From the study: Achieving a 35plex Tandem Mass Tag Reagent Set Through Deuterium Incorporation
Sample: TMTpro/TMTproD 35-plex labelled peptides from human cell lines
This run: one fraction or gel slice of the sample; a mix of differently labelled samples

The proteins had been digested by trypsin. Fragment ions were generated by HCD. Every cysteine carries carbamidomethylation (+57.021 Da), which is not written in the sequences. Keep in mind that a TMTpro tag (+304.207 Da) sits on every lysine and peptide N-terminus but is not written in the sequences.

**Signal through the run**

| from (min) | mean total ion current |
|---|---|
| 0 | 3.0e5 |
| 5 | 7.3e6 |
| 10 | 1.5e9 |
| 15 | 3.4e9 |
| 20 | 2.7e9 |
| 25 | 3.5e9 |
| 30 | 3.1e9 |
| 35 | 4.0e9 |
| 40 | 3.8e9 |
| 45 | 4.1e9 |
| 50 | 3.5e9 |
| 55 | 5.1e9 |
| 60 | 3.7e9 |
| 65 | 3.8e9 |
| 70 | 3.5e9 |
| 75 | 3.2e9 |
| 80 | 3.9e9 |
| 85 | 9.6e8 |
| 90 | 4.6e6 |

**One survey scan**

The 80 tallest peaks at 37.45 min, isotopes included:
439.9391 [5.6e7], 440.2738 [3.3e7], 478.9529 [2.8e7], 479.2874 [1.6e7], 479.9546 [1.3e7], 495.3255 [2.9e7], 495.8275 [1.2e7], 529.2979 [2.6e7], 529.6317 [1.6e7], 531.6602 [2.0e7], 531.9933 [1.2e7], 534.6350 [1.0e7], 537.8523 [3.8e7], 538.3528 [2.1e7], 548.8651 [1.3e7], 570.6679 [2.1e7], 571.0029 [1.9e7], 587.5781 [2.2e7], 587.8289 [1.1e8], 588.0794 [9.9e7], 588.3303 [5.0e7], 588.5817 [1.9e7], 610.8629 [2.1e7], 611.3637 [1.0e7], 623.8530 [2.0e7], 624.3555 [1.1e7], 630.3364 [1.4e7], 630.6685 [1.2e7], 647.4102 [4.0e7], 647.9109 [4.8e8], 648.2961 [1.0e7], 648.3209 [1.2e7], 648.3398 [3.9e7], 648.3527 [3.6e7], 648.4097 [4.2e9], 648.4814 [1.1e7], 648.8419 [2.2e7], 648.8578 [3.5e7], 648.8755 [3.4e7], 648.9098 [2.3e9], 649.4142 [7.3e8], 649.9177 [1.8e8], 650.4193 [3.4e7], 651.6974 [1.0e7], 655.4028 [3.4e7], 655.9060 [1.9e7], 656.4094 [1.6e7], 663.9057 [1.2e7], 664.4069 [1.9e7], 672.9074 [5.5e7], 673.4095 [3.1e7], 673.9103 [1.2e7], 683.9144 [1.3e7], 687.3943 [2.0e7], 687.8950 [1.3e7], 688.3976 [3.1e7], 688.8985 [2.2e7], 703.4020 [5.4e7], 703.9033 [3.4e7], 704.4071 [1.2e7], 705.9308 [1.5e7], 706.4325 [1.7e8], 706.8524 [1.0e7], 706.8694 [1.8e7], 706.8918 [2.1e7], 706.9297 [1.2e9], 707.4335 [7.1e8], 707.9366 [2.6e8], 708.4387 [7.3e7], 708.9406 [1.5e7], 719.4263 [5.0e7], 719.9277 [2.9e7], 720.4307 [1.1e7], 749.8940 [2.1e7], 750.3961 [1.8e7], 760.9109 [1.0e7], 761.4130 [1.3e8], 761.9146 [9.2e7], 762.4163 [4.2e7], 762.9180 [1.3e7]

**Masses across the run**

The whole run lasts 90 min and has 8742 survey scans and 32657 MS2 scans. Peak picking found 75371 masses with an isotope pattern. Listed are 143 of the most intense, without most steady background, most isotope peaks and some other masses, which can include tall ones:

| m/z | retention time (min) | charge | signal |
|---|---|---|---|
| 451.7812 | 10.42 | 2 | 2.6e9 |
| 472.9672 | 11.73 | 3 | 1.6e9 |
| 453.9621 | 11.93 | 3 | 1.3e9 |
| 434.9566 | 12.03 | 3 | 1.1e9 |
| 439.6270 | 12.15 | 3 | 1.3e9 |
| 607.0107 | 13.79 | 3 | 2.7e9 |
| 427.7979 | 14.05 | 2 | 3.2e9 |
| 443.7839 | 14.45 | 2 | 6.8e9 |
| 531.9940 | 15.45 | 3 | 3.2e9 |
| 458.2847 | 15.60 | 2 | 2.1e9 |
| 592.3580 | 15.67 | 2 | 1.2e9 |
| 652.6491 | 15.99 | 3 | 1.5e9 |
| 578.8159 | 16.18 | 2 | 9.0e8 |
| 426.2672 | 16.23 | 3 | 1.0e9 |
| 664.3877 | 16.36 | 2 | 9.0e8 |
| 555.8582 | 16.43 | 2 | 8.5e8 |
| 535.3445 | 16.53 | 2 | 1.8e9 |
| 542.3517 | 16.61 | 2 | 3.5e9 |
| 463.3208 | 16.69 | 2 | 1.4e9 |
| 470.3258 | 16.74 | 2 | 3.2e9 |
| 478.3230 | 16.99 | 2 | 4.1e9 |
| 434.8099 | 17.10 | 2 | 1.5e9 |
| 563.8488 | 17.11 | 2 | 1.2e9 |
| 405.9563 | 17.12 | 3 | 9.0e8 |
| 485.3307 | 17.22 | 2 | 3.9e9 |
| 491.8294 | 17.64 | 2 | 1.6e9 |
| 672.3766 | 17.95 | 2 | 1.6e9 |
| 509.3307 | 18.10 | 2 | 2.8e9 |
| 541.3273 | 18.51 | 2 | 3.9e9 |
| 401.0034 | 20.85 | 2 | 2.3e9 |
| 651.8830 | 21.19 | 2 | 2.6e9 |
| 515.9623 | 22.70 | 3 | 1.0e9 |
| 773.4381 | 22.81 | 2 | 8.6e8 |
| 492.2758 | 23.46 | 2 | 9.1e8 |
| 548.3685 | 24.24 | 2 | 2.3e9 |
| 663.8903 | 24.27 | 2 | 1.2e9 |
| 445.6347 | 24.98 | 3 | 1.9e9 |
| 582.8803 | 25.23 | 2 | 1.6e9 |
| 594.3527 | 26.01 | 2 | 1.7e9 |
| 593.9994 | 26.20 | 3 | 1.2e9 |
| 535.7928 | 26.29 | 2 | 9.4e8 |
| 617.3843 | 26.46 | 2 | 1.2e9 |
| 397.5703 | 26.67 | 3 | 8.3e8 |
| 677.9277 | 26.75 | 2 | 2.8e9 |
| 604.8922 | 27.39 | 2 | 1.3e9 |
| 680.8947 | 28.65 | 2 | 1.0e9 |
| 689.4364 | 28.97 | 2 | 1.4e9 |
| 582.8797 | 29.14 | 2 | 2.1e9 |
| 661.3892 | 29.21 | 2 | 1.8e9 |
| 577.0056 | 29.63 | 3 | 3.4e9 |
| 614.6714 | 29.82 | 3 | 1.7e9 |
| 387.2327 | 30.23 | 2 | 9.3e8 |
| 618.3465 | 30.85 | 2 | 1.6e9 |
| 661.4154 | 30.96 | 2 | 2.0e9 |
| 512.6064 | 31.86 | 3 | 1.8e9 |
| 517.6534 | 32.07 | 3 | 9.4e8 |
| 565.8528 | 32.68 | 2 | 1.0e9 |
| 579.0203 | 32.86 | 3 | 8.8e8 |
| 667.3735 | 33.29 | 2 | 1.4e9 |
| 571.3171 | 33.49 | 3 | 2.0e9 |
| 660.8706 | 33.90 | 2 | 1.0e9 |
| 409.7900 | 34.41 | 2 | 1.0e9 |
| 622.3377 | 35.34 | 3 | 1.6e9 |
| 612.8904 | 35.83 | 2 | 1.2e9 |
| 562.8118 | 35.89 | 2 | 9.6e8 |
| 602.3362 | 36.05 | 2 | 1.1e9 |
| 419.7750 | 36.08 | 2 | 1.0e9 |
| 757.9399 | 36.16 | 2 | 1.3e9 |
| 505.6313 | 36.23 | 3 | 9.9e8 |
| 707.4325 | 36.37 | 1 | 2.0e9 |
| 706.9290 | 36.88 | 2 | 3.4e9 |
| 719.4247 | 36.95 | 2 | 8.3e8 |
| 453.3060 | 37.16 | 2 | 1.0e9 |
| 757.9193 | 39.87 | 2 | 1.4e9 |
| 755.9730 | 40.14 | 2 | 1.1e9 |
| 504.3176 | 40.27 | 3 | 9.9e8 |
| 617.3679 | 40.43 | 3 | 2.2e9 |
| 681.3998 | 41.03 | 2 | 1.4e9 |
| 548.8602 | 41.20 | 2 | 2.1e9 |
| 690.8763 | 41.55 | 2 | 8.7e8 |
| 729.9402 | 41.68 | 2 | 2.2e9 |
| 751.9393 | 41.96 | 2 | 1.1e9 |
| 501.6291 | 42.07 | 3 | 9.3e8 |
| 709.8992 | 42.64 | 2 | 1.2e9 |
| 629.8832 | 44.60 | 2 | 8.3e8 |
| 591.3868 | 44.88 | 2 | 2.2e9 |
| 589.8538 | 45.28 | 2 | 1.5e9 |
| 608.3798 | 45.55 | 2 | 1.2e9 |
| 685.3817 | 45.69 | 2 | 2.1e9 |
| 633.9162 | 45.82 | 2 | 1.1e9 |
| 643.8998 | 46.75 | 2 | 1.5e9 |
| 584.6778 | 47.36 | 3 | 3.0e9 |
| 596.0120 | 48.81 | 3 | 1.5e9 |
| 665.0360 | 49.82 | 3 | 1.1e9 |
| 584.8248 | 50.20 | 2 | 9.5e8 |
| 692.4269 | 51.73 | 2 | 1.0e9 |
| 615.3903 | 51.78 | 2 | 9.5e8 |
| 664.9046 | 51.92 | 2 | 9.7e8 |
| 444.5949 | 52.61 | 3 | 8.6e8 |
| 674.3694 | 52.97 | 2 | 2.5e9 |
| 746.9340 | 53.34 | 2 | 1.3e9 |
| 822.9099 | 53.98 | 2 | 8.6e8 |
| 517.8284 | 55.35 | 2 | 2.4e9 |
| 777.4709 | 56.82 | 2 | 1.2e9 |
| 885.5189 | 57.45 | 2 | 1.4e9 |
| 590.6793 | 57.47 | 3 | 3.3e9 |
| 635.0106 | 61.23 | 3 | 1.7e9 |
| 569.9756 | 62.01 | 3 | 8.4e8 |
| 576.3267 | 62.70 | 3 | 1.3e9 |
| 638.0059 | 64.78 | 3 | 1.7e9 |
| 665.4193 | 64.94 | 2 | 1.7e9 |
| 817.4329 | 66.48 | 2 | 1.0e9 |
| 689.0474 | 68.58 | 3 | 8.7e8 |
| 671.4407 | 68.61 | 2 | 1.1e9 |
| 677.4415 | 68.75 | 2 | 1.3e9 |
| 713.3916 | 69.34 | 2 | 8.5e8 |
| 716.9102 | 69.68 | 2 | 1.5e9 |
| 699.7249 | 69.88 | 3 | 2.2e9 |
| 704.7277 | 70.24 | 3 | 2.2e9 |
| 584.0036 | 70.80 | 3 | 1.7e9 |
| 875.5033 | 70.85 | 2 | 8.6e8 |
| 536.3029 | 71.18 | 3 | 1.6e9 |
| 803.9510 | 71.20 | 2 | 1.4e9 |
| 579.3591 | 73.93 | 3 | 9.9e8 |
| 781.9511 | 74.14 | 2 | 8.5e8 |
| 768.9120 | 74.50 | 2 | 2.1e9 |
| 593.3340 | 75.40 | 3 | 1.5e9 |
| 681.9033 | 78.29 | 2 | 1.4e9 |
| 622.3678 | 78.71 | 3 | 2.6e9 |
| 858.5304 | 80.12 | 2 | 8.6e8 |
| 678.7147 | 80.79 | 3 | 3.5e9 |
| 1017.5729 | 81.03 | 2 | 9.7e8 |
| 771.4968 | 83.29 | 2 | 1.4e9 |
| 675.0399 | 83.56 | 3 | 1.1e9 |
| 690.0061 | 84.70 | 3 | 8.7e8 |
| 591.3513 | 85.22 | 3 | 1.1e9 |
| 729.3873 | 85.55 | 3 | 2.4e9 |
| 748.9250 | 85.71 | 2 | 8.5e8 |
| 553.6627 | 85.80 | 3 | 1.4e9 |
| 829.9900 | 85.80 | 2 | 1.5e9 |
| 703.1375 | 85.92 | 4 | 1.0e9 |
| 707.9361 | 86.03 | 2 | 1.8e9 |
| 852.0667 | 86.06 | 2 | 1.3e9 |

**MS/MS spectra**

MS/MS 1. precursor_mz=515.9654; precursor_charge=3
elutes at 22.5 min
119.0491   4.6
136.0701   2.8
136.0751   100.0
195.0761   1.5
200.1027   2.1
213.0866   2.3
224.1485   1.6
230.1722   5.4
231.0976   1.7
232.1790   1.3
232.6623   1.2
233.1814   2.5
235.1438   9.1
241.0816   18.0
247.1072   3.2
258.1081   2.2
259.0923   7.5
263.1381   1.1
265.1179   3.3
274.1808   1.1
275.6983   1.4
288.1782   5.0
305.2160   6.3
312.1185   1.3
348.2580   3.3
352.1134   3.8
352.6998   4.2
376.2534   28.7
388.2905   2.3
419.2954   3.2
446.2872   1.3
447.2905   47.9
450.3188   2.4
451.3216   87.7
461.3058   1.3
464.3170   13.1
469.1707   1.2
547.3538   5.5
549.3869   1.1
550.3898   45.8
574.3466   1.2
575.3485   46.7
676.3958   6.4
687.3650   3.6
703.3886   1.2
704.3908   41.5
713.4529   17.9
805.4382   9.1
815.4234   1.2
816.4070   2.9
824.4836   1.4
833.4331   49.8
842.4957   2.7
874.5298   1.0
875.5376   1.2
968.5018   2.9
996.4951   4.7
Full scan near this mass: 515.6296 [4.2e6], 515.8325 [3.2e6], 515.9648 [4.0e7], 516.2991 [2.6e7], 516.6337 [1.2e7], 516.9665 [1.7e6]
Peak annotations: 451.32 y1 | 550.39 y2 | 275.70 y2(2+) | 713.45 y3 | 842.50 y4 | 376.25 b1 | 447.29 b2 | 575.35 b3 | 704.39 b4 | 833.43 b5 | 996.50 b6 | 824.48 y4-H2O | 687.37 b4-NH3 | 815.42 b5-H2O | 816.41 b5-NH3 | 348.26 a1 | 419.30 a2 | 547.35 a3 | 676.40 a4 | 805.44 a5 | 968.50 a6 | 200.10 AQ internal | 231.10 EE-CO internal | 235.14 YV-CO internal | 241.08 EE-H2O internal | 258.11 QE internal | 259.09 EE internal | 263.14 YV internal | 136.08 imm Y | 305.22 cleaved tag
Suggested sequence: AAQEEYVK
Conf.: 0.99
From: Fructose-bisphosphate aldolase A (ALDOA, P04075)

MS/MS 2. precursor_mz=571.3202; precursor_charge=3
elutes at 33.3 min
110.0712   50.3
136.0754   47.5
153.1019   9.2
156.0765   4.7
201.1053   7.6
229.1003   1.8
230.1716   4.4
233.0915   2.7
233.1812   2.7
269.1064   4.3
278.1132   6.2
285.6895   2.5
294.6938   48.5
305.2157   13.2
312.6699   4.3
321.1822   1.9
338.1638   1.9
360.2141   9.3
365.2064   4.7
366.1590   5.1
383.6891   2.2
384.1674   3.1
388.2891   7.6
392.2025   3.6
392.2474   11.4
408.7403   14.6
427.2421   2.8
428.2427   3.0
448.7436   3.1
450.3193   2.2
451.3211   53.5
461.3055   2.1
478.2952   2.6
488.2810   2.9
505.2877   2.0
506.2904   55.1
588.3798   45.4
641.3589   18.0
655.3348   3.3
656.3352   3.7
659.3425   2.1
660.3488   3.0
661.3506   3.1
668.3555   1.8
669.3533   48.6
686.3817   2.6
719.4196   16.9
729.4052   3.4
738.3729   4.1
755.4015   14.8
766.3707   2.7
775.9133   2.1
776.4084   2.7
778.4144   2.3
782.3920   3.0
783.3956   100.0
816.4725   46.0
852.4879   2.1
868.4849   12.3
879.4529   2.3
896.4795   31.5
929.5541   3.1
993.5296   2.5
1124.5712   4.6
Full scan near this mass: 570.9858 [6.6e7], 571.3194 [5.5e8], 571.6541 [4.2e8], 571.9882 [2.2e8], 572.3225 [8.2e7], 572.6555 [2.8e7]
Peak annotations: 451.32 y1 | 588.38 y2 | 294.69 y2(2+) | 719.42 y3 | 360.21 y3(2+) | 816.47 y4 | 408.74 y4(2+) | 929.55 y5 | 392.25 b1 | 506.29 b2 | 669.35 b3 | 783.40 b4 | 896.48 b5 | 993.53 b6 | 1124.57 b7 | 488.28 b2-H2O | 766.37 b4-NH3 | 879.45 b5-NH3 | 478.30 a2 | 641.36 a3 | 755.40 a4 | 868.48 a5 | 201.11 PM-CO internal | 229.10 PM internal | 269.11 MH internal | 278.11 NY internal | 366.16 PMH internal | 110.07 imm H | 136.08 imm Y | 305.22 cleaved tag
Suggested sequence: SNYNLPMHK
Conf.: 0.99
From: Large ribosomal subunit protein uL4 (RPL4, P36578)

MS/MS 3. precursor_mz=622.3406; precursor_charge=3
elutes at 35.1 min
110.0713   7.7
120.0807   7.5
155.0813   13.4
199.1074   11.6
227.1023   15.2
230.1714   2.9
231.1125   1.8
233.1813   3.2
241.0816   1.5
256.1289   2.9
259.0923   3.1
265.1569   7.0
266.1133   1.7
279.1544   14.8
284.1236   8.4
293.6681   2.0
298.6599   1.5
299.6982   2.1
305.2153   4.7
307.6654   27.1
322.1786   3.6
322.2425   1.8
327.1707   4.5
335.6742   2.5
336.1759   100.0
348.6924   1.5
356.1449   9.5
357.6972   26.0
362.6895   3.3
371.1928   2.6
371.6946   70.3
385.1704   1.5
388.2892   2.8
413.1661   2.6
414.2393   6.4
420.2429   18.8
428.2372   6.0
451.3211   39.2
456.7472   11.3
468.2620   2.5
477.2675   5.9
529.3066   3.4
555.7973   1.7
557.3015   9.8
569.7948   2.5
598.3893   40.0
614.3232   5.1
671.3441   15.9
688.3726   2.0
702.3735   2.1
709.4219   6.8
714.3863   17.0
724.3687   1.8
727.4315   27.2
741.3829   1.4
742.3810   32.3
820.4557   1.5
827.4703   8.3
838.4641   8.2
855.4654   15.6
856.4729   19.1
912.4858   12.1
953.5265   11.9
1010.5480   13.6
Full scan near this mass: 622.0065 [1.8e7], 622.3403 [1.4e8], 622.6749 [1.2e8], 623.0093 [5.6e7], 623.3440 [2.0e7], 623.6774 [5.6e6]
Peak annotations: 451.32 y1 | 598.39 y2 | 299.70 y2(2+) | 727.43 y3 | 856.47 y4 | 953.53 y5 | 477.27 y5(2+) | 1010.55 y6 | 420.24 b1 | 557.30 b2 | 279.15 b2(2+) | 614.32 b3 | 307.67 b3(2+) | 671.34 b4 | 336.18 b4(2+) | 742.38 b5 | 371.69 b5(2+) | 855.47 b6 | 428.24 b6(2+) | 912.49 b7 | 456.75 b7(2+) | 569.79 b9(2+) | 709.42 y3-H2O | 838.46 y4-H2O | 468.26 y5-H2O(2+) | 714.39 y11-H2O(2+) | 298.66 b3-H2O(2+) | 327.17 b4-H2O(2+) | 724.37 b5-H2O | 362.69 b5-H2O(2+) | 529.31 a2 | 827.47 a6 | 155.08 GP internal | 199.11 PE-CO internal | 227.10 PE internal | 241.08 EE-H2O internal | 259.09 EE internal | 266.11 GPE-H2O internal | 284.12 GPE internal | 356.14 PEE internal | 413.17 GPEE internal | 110.07 imm H | 120.08 imm F | 305.22 cleaved tag
Suggested sequence: DHGGALGPEEFK
Conf.: 0.99
From: Alpha-actinin-4 (ACTN4, O43707)

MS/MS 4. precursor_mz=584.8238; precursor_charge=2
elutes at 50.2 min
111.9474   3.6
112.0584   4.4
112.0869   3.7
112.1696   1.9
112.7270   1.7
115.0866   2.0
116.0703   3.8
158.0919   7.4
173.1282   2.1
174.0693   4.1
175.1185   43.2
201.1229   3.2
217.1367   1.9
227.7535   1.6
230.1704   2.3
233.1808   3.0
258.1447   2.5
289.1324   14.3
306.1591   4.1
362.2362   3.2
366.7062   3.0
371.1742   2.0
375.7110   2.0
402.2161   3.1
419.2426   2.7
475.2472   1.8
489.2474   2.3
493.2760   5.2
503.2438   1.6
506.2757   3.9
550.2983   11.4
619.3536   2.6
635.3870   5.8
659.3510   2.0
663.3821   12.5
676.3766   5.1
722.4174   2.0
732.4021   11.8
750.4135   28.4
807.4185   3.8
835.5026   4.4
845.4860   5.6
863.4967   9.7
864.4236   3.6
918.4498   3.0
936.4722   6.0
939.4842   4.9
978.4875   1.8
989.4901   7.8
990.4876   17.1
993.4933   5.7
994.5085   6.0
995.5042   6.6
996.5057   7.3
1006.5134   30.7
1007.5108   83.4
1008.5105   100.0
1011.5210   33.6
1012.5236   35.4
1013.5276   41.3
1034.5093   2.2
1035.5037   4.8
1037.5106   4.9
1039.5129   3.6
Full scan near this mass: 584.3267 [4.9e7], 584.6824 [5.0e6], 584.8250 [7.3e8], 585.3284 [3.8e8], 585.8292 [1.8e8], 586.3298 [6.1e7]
Peak annotations: 175.12 y1 | 306.16 y2 | 419.24 y3 | 506.28 y4 | 619.35 y5 | 676.38 y6 | 807.42 y7 | 362.24 b1 | 493.28 b2 | 550.30 b3 | 663.38 b4 | 750.41 b5 | 863.50 b6 | 158.09 y1-NH3 | 289.13 y2-NH3 | 402.22 y3-NH3 | 489.25 y4-NH3 | 659.35 y6-NH3 | 732.40 b5-H2O | 845.49 b6-H2O | 635.39 a4 | 722.42 a5 | 835.50 a6 | 258.14 GLS internal | 112.09 imm R-NH3
Suggested sequence: GMGLSLMR
Conf.: 0.90
From: Fatty acid synthase (FASN, P49327)

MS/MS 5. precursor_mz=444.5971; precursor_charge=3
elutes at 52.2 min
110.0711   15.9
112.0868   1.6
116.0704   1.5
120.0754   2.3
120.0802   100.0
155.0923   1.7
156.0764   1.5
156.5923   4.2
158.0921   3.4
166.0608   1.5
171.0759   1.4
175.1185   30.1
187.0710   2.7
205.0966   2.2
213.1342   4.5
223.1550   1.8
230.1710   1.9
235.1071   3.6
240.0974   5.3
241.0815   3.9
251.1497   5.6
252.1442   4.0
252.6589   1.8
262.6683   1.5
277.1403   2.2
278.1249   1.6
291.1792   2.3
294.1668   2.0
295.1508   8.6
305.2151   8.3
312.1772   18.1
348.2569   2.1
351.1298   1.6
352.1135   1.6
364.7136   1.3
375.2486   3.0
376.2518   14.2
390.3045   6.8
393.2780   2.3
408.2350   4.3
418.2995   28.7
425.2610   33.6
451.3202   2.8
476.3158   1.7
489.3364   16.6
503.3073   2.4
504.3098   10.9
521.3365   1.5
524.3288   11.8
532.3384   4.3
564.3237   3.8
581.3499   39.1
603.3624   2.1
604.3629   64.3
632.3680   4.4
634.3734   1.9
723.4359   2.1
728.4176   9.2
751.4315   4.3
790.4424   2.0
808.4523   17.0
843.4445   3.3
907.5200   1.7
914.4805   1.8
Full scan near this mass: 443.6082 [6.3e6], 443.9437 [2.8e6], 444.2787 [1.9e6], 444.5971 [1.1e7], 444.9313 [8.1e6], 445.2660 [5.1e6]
Peak annotations: 175.12 y1 | 312.18 y2 | 156.59 y2(2+) | 425.26 y3 | 213.13 y3(2+) | 524.33 y4 | 262.67 y4(2+) | 581.35 y5 | 291.18 y5(2+) | 728.42 y6 | 364.71 y6(2+) | 843.44 y7 | 914.48 y8 | 418.30 b1 | 489.34 b2 | 604.36 b3 | 751.43 b4 | 808.45 b5 | 907.52 b6 | 158.09 y1-NH3 | 294.17 y2-H2O | 295.15 y2-NH3 | 408.24 y3-NH3 | 564.32 y5-NH3 | 790.44 b5-H2O | 390.30 a1 | 723.44 a4 | 187.07 AD internal | 205.10 FG internal | 223.16 LH-CO internal | 251.15 LH internal | 110.07 imm H | 112.09 imm R-NH3 | 120.08 imm F | 305.22 cleaved tag
Suggested sequence: LADFGVLHR
Conf.: 0.99
From: Threonine--tRNA ligase 1, cytoplasmic (TARS1, P26639)

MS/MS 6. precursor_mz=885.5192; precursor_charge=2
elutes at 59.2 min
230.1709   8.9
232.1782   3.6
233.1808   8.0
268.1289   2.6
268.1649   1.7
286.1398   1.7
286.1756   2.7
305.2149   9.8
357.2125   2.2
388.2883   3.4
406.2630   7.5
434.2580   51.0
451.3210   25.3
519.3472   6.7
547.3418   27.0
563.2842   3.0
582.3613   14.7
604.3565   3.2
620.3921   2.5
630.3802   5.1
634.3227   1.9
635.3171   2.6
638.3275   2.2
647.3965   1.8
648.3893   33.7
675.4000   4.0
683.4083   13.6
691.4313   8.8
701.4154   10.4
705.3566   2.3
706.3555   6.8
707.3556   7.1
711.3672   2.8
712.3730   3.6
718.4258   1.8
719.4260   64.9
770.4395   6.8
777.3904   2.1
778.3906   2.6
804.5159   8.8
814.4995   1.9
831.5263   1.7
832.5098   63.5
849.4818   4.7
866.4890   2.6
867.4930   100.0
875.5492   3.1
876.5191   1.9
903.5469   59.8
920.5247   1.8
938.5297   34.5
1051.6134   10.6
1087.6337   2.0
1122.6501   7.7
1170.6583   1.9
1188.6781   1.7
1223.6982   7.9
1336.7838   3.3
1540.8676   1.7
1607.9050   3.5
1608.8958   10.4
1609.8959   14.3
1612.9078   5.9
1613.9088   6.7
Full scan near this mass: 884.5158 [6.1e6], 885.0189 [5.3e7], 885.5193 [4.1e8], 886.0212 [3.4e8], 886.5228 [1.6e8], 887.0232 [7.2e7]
Peak annotations: 451.32 y1 | 582.36 y2 | 683.41 y3 | 770.44 y4 | 867.49 y5 | 938.53 y6 | 1051.61 y7 | 1122.65 y8 | 1223.70 y9 | 1336.78 y10 | 434.26 b1 | 547.34 b2 | 648.39 b3 | 719.43 b4 | 832.51 b5 | 903.55 b6 | 1087.63 b8 | 1188.68 b9 | 849.48 y5-H2O | 920.52 y6-H2O | 630.38 b3-H2O | 701.42 b4-H2O | 814.50 b5-H2O | 1170.66 b9-H2O | 406.26 a1 | 519.35 a2 | 620.39 a3 | 691.43 a4 | 804.52 a5 | 875.55 a6 | 876.52 prec-H2O(2+) | 268.13 PST-H2O internal | 268.16 ITA-H2O internal | 286.14 PST internal | 286.18 ITA internal | 357.21 TALA internal | 305.21 cleaved tag
Suggested sequence: EITALAPSTMK
Conf.: 0.99
From: Actin, cytoplasmic 2 (ACTG1, P63261) (or a close relative)

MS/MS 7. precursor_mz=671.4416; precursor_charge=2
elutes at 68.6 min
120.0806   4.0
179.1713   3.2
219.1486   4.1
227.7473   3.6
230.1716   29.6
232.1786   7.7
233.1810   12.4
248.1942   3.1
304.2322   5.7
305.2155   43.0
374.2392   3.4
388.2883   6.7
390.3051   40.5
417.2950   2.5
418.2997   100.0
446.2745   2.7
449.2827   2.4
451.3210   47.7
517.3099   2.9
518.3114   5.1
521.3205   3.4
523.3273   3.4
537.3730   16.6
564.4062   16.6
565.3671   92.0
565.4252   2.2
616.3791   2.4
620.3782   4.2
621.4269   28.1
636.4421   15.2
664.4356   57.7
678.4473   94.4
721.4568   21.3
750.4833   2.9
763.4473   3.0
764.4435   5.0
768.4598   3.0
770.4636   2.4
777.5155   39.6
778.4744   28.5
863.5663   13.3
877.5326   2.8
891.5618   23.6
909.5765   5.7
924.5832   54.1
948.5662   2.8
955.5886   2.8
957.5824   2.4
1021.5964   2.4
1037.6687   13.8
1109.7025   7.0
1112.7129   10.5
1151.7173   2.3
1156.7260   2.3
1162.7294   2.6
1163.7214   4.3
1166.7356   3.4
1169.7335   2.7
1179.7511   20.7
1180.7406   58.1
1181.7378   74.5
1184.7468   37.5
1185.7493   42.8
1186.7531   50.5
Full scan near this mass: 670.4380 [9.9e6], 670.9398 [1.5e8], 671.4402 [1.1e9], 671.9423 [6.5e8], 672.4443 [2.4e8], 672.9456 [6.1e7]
Peak annotations: 451.32 y1 | 564.41 y2 | 621.43 y3 | 678.45 y4 | 777.52 y5 | 924.58 y6 | 418.30 b1 | 565.37 b2 | 664.44 b3 | 721.46 b4 | 778.47 b5 | 891.56 b6 | 390.31 a1 | 537.37 a2 | 636.44 a3 | 750.48 a5 | 863.57 a6 | 120.08 imm F | 305.22 cleaved tag
Suggested sequence: IFVGGIK
Conf.: 0.40
Other possibilities: LFVGGIK (confidence 0.40); LFVGGLK (confidence 0.15)
From: Heterogeneous nuclear ribonucleoproteins A2/B1 (HNRNPA2B1, P22626) (or a close relative)

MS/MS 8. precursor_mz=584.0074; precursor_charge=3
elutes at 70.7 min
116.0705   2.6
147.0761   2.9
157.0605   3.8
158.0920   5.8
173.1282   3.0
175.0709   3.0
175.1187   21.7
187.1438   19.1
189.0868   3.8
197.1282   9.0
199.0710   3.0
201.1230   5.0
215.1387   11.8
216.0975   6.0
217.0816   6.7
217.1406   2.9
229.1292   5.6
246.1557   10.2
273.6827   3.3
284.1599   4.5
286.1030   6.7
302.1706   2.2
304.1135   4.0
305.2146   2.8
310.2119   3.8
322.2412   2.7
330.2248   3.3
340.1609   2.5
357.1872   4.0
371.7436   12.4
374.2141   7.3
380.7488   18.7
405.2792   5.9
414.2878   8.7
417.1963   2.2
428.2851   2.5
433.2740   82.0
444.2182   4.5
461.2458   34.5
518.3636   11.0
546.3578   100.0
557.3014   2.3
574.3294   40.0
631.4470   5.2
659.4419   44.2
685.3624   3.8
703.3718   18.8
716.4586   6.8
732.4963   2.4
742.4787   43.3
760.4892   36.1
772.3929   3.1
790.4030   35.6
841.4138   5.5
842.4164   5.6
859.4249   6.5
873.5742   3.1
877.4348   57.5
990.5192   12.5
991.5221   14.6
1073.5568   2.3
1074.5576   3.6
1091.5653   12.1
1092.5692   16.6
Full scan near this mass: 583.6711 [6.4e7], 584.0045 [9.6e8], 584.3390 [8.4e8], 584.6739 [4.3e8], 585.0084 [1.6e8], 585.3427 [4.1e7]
Peak annotations: 175.12 y1 | 246.16 y2 | 374.21 y3 | 461.25 y4 | 574.33 y5 | 703.37 y6 | 790.40 y7 | 877.43 y8 | 990.52 y9 | 1091.57 y10 | 433.27 b1 | 546.36 b2 | 659.44 b3 | 760.49 b4 | 873.57 b5 | 158.09 y1-NH3 | 229.13 y2-NH3 | 357.19 y3-NH3 | 444.22 y4-NH3 | 557.30 y5-NH3 | 685.36 y6-H2O | 772.39 y7-H2O | 859.42 y8-H2O | 1073.56 y10-H2O | 742.48 b4-H2O | 405.28 a1 | 518.36 a2 | 631.45 a3 | 732.50 a4 | 147.08 SS-CO internal | 157.06 SS-H2O internal | 173.13 LS-CO internal | 175.07 SS internal | 187.14 LT-CO internal | 189.09 SE-CO internal | 197.13 LT-H2O internal | 199.07 SE-H2O internal | 201.12 LS internal | 215.14 LT internal | 216.10 SQ internal | 217.08 SE internal | 284.16 TLS-H2O internal | 286.10 SSE-H2O internal | 302.17 TLS internal | 304.11 SSE internal | 417.20 LSSE internal | 305.21 cleaved tag | 991.52 y9+i
Suggested sequence: QLLTLSSELSQAR
Conf.: 0.99
From: Ezrin (EZR, P15311)

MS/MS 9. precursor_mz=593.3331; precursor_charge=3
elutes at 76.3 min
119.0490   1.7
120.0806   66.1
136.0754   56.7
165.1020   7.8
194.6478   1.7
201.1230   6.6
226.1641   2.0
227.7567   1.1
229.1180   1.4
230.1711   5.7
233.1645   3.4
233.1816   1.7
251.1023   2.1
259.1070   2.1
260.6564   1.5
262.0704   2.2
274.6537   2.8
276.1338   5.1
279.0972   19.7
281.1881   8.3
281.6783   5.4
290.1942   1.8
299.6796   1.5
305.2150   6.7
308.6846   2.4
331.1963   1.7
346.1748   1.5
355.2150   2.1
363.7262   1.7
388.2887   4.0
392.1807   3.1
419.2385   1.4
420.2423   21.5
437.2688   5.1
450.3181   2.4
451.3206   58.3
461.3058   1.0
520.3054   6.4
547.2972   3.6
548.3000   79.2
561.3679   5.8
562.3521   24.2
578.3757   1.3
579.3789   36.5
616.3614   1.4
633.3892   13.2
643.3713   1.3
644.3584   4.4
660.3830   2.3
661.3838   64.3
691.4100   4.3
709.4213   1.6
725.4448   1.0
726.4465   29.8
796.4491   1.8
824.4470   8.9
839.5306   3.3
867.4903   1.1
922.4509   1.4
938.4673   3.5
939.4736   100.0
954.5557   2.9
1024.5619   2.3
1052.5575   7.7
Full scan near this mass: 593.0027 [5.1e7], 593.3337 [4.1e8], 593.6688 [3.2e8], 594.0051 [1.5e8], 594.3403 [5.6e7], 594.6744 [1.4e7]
Peak annotations: 451.32 y1 | 226.16 y1(2+) | 579.38 y2 | 290.19 y2(2+) | 726.45 y3 | 363.73 y3(2+) | 839.53 y4 | 954.56 y5 | 420.24 b1 | 548.30 b2 | 661.38 b3 | 824.45 b4 | 939.47 b5 | 1052.56 b6 | 561.37 y2-H2O | 562.35 y2-NH3 | 281.68 y2-NH3(2+) | 709.42 y3-NH3 | 355.22 y3-NH3(2+) | 643.37 b3-H2O | 644.36 b3-NH3 | 922.45 b5-NH3 | 520.31 a2 | 633.39 a3 | 796.45 a4 | 1024.56 a6 | 201.12 DI-CO internal | 229.12 DI internal | 251.10 YD-CO internal | 276.13 FQ internal | 279.10 YD internal | 392.18 IYD internal | 120.08 imm F | 136.08 imm Y | 305.22 cleaved tag
Suggested sequence: DQIYDIFQK
Conf.: 0.90
From: Eukaryotic initiation factor 4A-I (EIF4A1, P60842)

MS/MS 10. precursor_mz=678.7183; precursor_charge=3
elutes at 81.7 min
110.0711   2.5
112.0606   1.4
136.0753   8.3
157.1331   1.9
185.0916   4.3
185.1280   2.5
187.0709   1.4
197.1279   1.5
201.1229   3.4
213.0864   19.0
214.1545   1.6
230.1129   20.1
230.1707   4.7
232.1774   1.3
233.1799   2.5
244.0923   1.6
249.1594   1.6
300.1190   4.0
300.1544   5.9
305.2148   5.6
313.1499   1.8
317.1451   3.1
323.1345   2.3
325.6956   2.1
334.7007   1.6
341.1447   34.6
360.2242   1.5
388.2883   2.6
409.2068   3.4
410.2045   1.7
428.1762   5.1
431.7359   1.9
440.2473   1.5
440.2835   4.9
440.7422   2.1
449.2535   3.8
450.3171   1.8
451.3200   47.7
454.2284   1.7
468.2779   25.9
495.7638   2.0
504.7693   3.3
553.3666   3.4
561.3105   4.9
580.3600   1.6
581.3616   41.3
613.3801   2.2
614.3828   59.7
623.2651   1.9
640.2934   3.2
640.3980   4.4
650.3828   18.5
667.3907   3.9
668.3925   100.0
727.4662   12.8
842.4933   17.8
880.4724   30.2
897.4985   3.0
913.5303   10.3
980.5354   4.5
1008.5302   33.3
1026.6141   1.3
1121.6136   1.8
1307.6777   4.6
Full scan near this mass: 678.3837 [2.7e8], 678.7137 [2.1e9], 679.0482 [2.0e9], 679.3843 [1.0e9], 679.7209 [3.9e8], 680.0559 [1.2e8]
Peak annotations: 451.32 y1 | 614.38 y2 | 727.47 y3 | 842.49 y4 | 913.53 y5 | 1026.61 y6 | 468.28 b1 | 581.36 b2 | 668.39 b3 | 880.47 b5 | 1008.53 b6 | 1121.61 b7 | 1307.68 b9 | 650.38 b3-H2O | 440.28 a1 | 553.37 a2 | 640.40 a3 | 980.54 a6 | 157.13 LA-CO internal | 185.09 SP internal | 185.13 LA internal | 187.07 AD internal | 201.12 IS internal | 213.09 PD internal | 244.09 DQ internal | 300.12 SPD internal | 300.15 LAD internal | 341.14 PDQ internal | 428.18 SPDQ internal | 454.23 PDQL internal | 640.29 PDQLAD internal | 136.08 imm Y | 305.21 cleaved tag
Suggested sequence: YISPDQLADLYK
Conf.: 0.99
From: Alpha-enolase (ENO1, P06733)

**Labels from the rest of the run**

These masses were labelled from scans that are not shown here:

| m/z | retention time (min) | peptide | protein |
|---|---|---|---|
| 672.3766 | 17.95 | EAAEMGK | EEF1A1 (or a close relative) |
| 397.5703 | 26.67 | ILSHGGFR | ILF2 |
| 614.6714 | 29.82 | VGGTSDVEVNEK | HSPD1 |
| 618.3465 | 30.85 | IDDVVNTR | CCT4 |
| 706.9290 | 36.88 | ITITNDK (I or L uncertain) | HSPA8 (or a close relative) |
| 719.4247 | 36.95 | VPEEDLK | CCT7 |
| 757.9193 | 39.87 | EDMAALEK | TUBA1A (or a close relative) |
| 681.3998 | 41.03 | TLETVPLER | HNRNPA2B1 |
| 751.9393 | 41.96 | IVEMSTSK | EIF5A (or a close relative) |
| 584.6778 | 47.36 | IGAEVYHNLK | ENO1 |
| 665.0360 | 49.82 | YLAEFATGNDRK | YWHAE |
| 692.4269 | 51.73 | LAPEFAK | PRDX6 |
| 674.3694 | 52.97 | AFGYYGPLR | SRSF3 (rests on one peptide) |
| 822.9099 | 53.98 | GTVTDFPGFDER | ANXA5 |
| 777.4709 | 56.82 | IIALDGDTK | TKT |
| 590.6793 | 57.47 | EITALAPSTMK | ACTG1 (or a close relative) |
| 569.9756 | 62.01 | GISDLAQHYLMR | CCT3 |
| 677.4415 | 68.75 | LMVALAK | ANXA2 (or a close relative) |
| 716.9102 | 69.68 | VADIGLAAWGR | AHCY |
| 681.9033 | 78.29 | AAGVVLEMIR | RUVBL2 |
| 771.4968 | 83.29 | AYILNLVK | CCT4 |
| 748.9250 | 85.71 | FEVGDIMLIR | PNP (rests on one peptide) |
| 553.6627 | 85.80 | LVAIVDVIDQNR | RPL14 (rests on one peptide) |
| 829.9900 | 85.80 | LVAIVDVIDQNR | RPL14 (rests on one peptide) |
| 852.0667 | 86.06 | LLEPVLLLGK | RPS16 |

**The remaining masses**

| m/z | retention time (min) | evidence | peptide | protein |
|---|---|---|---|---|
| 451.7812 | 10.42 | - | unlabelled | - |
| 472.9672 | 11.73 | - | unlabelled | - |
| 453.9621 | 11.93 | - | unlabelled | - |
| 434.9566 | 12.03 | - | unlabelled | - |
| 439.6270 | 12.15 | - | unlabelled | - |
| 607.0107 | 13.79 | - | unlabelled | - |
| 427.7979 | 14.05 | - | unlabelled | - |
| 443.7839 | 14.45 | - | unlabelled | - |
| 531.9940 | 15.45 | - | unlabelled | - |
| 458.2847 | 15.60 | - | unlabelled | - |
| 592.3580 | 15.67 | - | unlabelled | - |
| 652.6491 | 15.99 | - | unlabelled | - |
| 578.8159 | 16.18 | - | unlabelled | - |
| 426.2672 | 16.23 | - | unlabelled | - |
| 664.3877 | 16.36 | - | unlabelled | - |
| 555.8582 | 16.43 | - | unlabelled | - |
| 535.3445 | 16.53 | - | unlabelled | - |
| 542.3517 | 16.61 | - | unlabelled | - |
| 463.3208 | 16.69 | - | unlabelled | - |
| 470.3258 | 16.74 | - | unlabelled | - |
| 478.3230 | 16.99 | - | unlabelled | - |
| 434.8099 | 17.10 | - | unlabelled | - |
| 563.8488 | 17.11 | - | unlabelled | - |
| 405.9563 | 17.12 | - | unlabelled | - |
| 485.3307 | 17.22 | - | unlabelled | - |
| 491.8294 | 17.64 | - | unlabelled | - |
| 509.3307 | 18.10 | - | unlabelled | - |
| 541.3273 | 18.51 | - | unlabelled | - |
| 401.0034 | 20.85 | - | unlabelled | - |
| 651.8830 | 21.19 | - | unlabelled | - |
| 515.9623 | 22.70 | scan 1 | AAQEEYVK | ALDOA |
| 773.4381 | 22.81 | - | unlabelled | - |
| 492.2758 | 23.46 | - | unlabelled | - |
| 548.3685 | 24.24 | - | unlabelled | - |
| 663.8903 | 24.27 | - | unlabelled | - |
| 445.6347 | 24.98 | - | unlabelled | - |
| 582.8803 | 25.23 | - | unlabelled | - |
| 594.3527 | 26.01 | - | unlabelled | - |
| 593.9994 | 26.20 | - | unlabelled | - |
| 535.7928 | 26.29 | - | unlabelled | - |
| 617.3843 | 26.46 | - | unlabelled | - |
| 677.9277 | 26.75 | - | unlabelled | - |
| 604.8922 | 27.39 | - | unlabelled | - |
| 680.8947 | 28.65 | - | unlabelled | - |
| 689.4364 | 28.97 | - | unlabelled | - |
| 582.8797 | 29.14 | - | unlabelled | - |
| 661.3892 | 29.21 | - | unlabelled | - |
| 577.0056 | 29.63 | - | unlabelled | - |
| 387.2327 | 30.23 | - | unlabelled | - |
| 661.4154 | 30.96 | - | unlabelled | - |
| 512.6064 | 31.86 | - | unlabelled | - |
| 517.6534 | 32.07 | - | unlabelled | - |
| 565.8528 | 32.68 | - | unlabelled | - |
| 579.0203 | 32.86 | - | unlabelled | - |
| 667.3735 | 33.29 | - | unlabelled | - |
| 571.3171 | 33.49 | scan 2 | SNYNLPMHK | RPL4 |
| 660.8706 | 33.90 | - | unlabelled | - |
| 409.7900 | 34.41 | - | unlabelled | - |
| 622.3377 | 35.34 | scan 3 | DHGGALGPEEFK | ACTN4 |
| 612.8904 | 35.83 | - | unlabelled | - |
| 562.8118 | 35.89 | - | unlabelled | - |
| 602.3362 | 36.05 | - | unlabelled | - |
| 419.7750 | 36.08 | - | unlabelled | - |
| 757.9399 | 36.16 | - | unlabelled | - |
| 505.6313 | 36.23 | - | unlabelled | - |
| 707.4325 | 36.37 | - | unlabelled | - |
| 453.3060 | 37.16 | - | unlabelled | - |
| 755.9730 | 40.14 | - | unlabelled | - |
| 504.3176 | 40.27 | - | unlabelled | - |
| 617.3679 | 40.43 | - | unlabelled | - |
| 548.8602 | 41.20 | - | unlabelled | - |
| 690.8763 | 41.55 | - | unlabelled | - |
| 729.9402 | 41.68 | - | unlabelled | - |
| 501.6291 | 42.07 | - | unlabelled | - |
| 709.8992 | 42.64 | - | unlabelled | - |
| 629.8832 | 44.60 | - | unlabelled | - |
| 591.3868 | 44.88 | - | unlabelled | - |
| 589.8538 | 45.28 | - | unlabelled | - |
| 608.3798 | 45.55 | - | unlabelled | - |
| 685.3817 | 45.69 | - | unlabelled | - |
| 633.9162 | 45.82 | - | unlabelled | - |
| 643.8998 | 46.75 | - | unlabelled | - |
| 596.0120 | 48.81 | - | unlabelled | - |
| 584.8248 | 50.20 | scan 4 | GMGLSLMR | FASN |
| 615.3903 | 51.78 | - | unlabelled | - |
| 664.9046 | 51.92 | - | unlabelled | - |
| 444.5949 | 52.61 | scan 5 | LADFGVLHR | TARS1 |
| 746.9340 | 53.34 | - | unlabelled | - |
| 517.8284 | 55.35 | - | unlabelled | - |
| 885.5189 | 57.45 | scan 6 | EITALAPSTMK | ACTG1 (or a close relative) |
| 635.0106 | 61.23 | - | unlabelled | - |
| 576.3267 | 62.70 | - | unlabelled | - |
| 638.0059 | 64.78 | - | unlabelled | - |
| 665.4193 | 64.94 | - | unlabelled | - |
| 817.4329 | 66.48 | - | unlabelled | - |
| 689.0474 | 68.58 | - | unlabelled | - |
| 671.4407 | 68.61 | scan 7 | IFVGGIK (I or L uncertain) | HNRNPA2B1 (or a close relative) |
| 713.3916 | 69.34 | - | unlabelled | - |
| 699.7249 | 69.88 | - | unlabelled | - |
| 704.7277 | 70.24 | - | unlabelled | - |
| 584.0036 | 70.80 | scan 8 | QLLTLSSELSQAR | EZR |
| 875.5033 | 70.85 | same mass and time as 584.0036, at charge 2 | QLLTLSSELSQAR | EZR |
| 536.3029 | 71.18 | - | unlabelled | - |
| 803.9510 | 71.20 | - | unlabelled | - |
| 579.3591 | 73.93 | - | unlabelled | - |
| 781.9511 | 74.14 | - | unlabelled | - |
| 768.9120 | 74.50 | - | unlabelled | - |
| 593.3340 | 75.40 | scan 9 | DQIYDIFQK | EIF4A1 |
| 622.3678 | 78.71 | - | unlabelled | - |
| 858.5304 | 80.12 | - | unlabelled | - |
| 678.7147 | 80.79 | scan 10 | YISPDQLADLYK | ENO1 |
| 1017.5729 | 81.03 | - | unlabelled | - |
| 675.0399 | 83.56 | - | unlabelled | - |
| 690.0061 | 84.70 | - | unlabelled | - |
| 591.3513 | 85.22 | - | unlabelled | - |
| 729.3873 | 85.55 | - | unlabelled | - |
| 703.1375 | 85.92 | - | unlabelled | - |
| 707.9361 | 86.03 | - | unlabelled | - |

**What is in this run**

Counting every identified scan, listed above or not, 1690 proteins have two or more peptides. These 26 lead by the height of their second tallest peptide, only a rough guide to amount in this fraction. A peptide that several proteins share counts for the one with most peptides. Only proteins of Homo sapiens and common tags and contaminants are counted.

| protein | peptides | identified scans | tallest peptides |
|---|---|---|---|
| Heat shock cognate 71 kDa protein (HSPA8, P11142) | 20 | 56 | 4.2e9 3.4e9 6.4e8 |
| Alpha-enolase (ENO1, P06733) | 15 | 32 | 3.5e9 3.0e9 2.1e8 |
| T-complex protein 1 subunit delta (CCT4, P50991) | 9 | 12 | 1.6e9 1.4e9 9.7e7 |
| Tubulin alpha-1A chain (TUBA1A, Q71U36) (or a close relative) | 9 | 23 | 1.4e9 1.2e9 1.6e8 |
| Heterogeneous nuclear ribonucleoproteins A2/B1 (HNRNPA2B1, P22626) | 14 | 18 | 1.4e9 1.1e9 4.5e7 |
| Ubiquitin-like modifier-activating enzyme 1 (UBA1, P22314) | 14 | 20 | 1.1e9 6.6e8 4.3e8 |
| Elongation factor 2 (EEF2, P13639) | 13 | 35 | 2.0e9 5.3e8 2.9e8 |
| Actin, cytoplasmic 2 (ACTG1, P63261) | 15 | 82 | 3.3e9 5.0e8 4.0e8 |
| Ezrin (EZR, P15311) | 9 | 18 | 1.7e9 4.6e8 1.9e8 |
| Adenosylhomocysteinase (AHCY, P23526) | 2 | 8 | 1.5e9 4.6e8 |
| Endoplasmin (HSP90B1, P14625) | 6 | 11 | 7.4e8 3.7e8 9.7e7 |
| Polyadenylate-binding protein 4 (PABPC4, Q13310) | 7 | 8 | 4.9e8 3.7e8 1.0e8 |
| Arginine--tRNA ligase, cytoplasmic (RARS1, P54136) | 4 | 6 | 7.2e8 3.7e8 4.1e7 |
| Alpha-actinin-4 (ACTN4, O43707) | 10 | 11 | 1.6e9 3.6e8 8.7e7 |
| Fatty acid synthase (FASN, P49327) | 21 | 30 | 9.5e8 3.4e8 1.6e8 |
| Peroxiredoxin-6 (PRDX6, P30041) | 7 | 9 | 1.0e9 3.4e8 2.6e7 |
| DNA replication licensing factor MCM2 (MCM2, P49736) | 3 | 3 | 4.2e8 3.4e8 1.3e7 |
| Rab GDP dissociation inhibitor alpha (GDI1, P31150) | 5 | 9 | 7.9e8 3.3e8 1.7e8 |
| PDZ and LIM domain protein 1 (PDLIM1, O00151) | 4 | 6 | 4.1e8 3.1e8 4.1e6 |
| Plastin-3 (PLS3, P13797) | 9 | 14 | 6.1e8 2.9e8 9.6e7 |
| Eukaryotic initiation factor 4A-I (EIF4A1, P60842) | 9 | 18 | 1.5e9 2.8e8 5.6e6 |
| Glucosidase 2 subunit beta (PRKCSH, P14314) | 3 | 12 | 3.4e8 2.8e8 8.8e7 |
| ATP-dependent RNA helicase A (DHX9, Q08211) | 9 | 11 | 6.5e8 2.8e8 8.7e7 |
| 14-3-3 protein epsilon (YWHAE, P62258) | 7 | 7 | 1.1e9 2.7e8 3.0e7 |
| Protein disulfide-isomerase A4 (PDIA4, P13667) | 5 | 7 | 4.4e8 2.7e8 5.1e7 |
| Cytochrome b-c1 complex subunit 1, mitochondrial (UQCRC1, P31930) | 4 | 6 | 3.5e8 2.7e8 1.4e7 |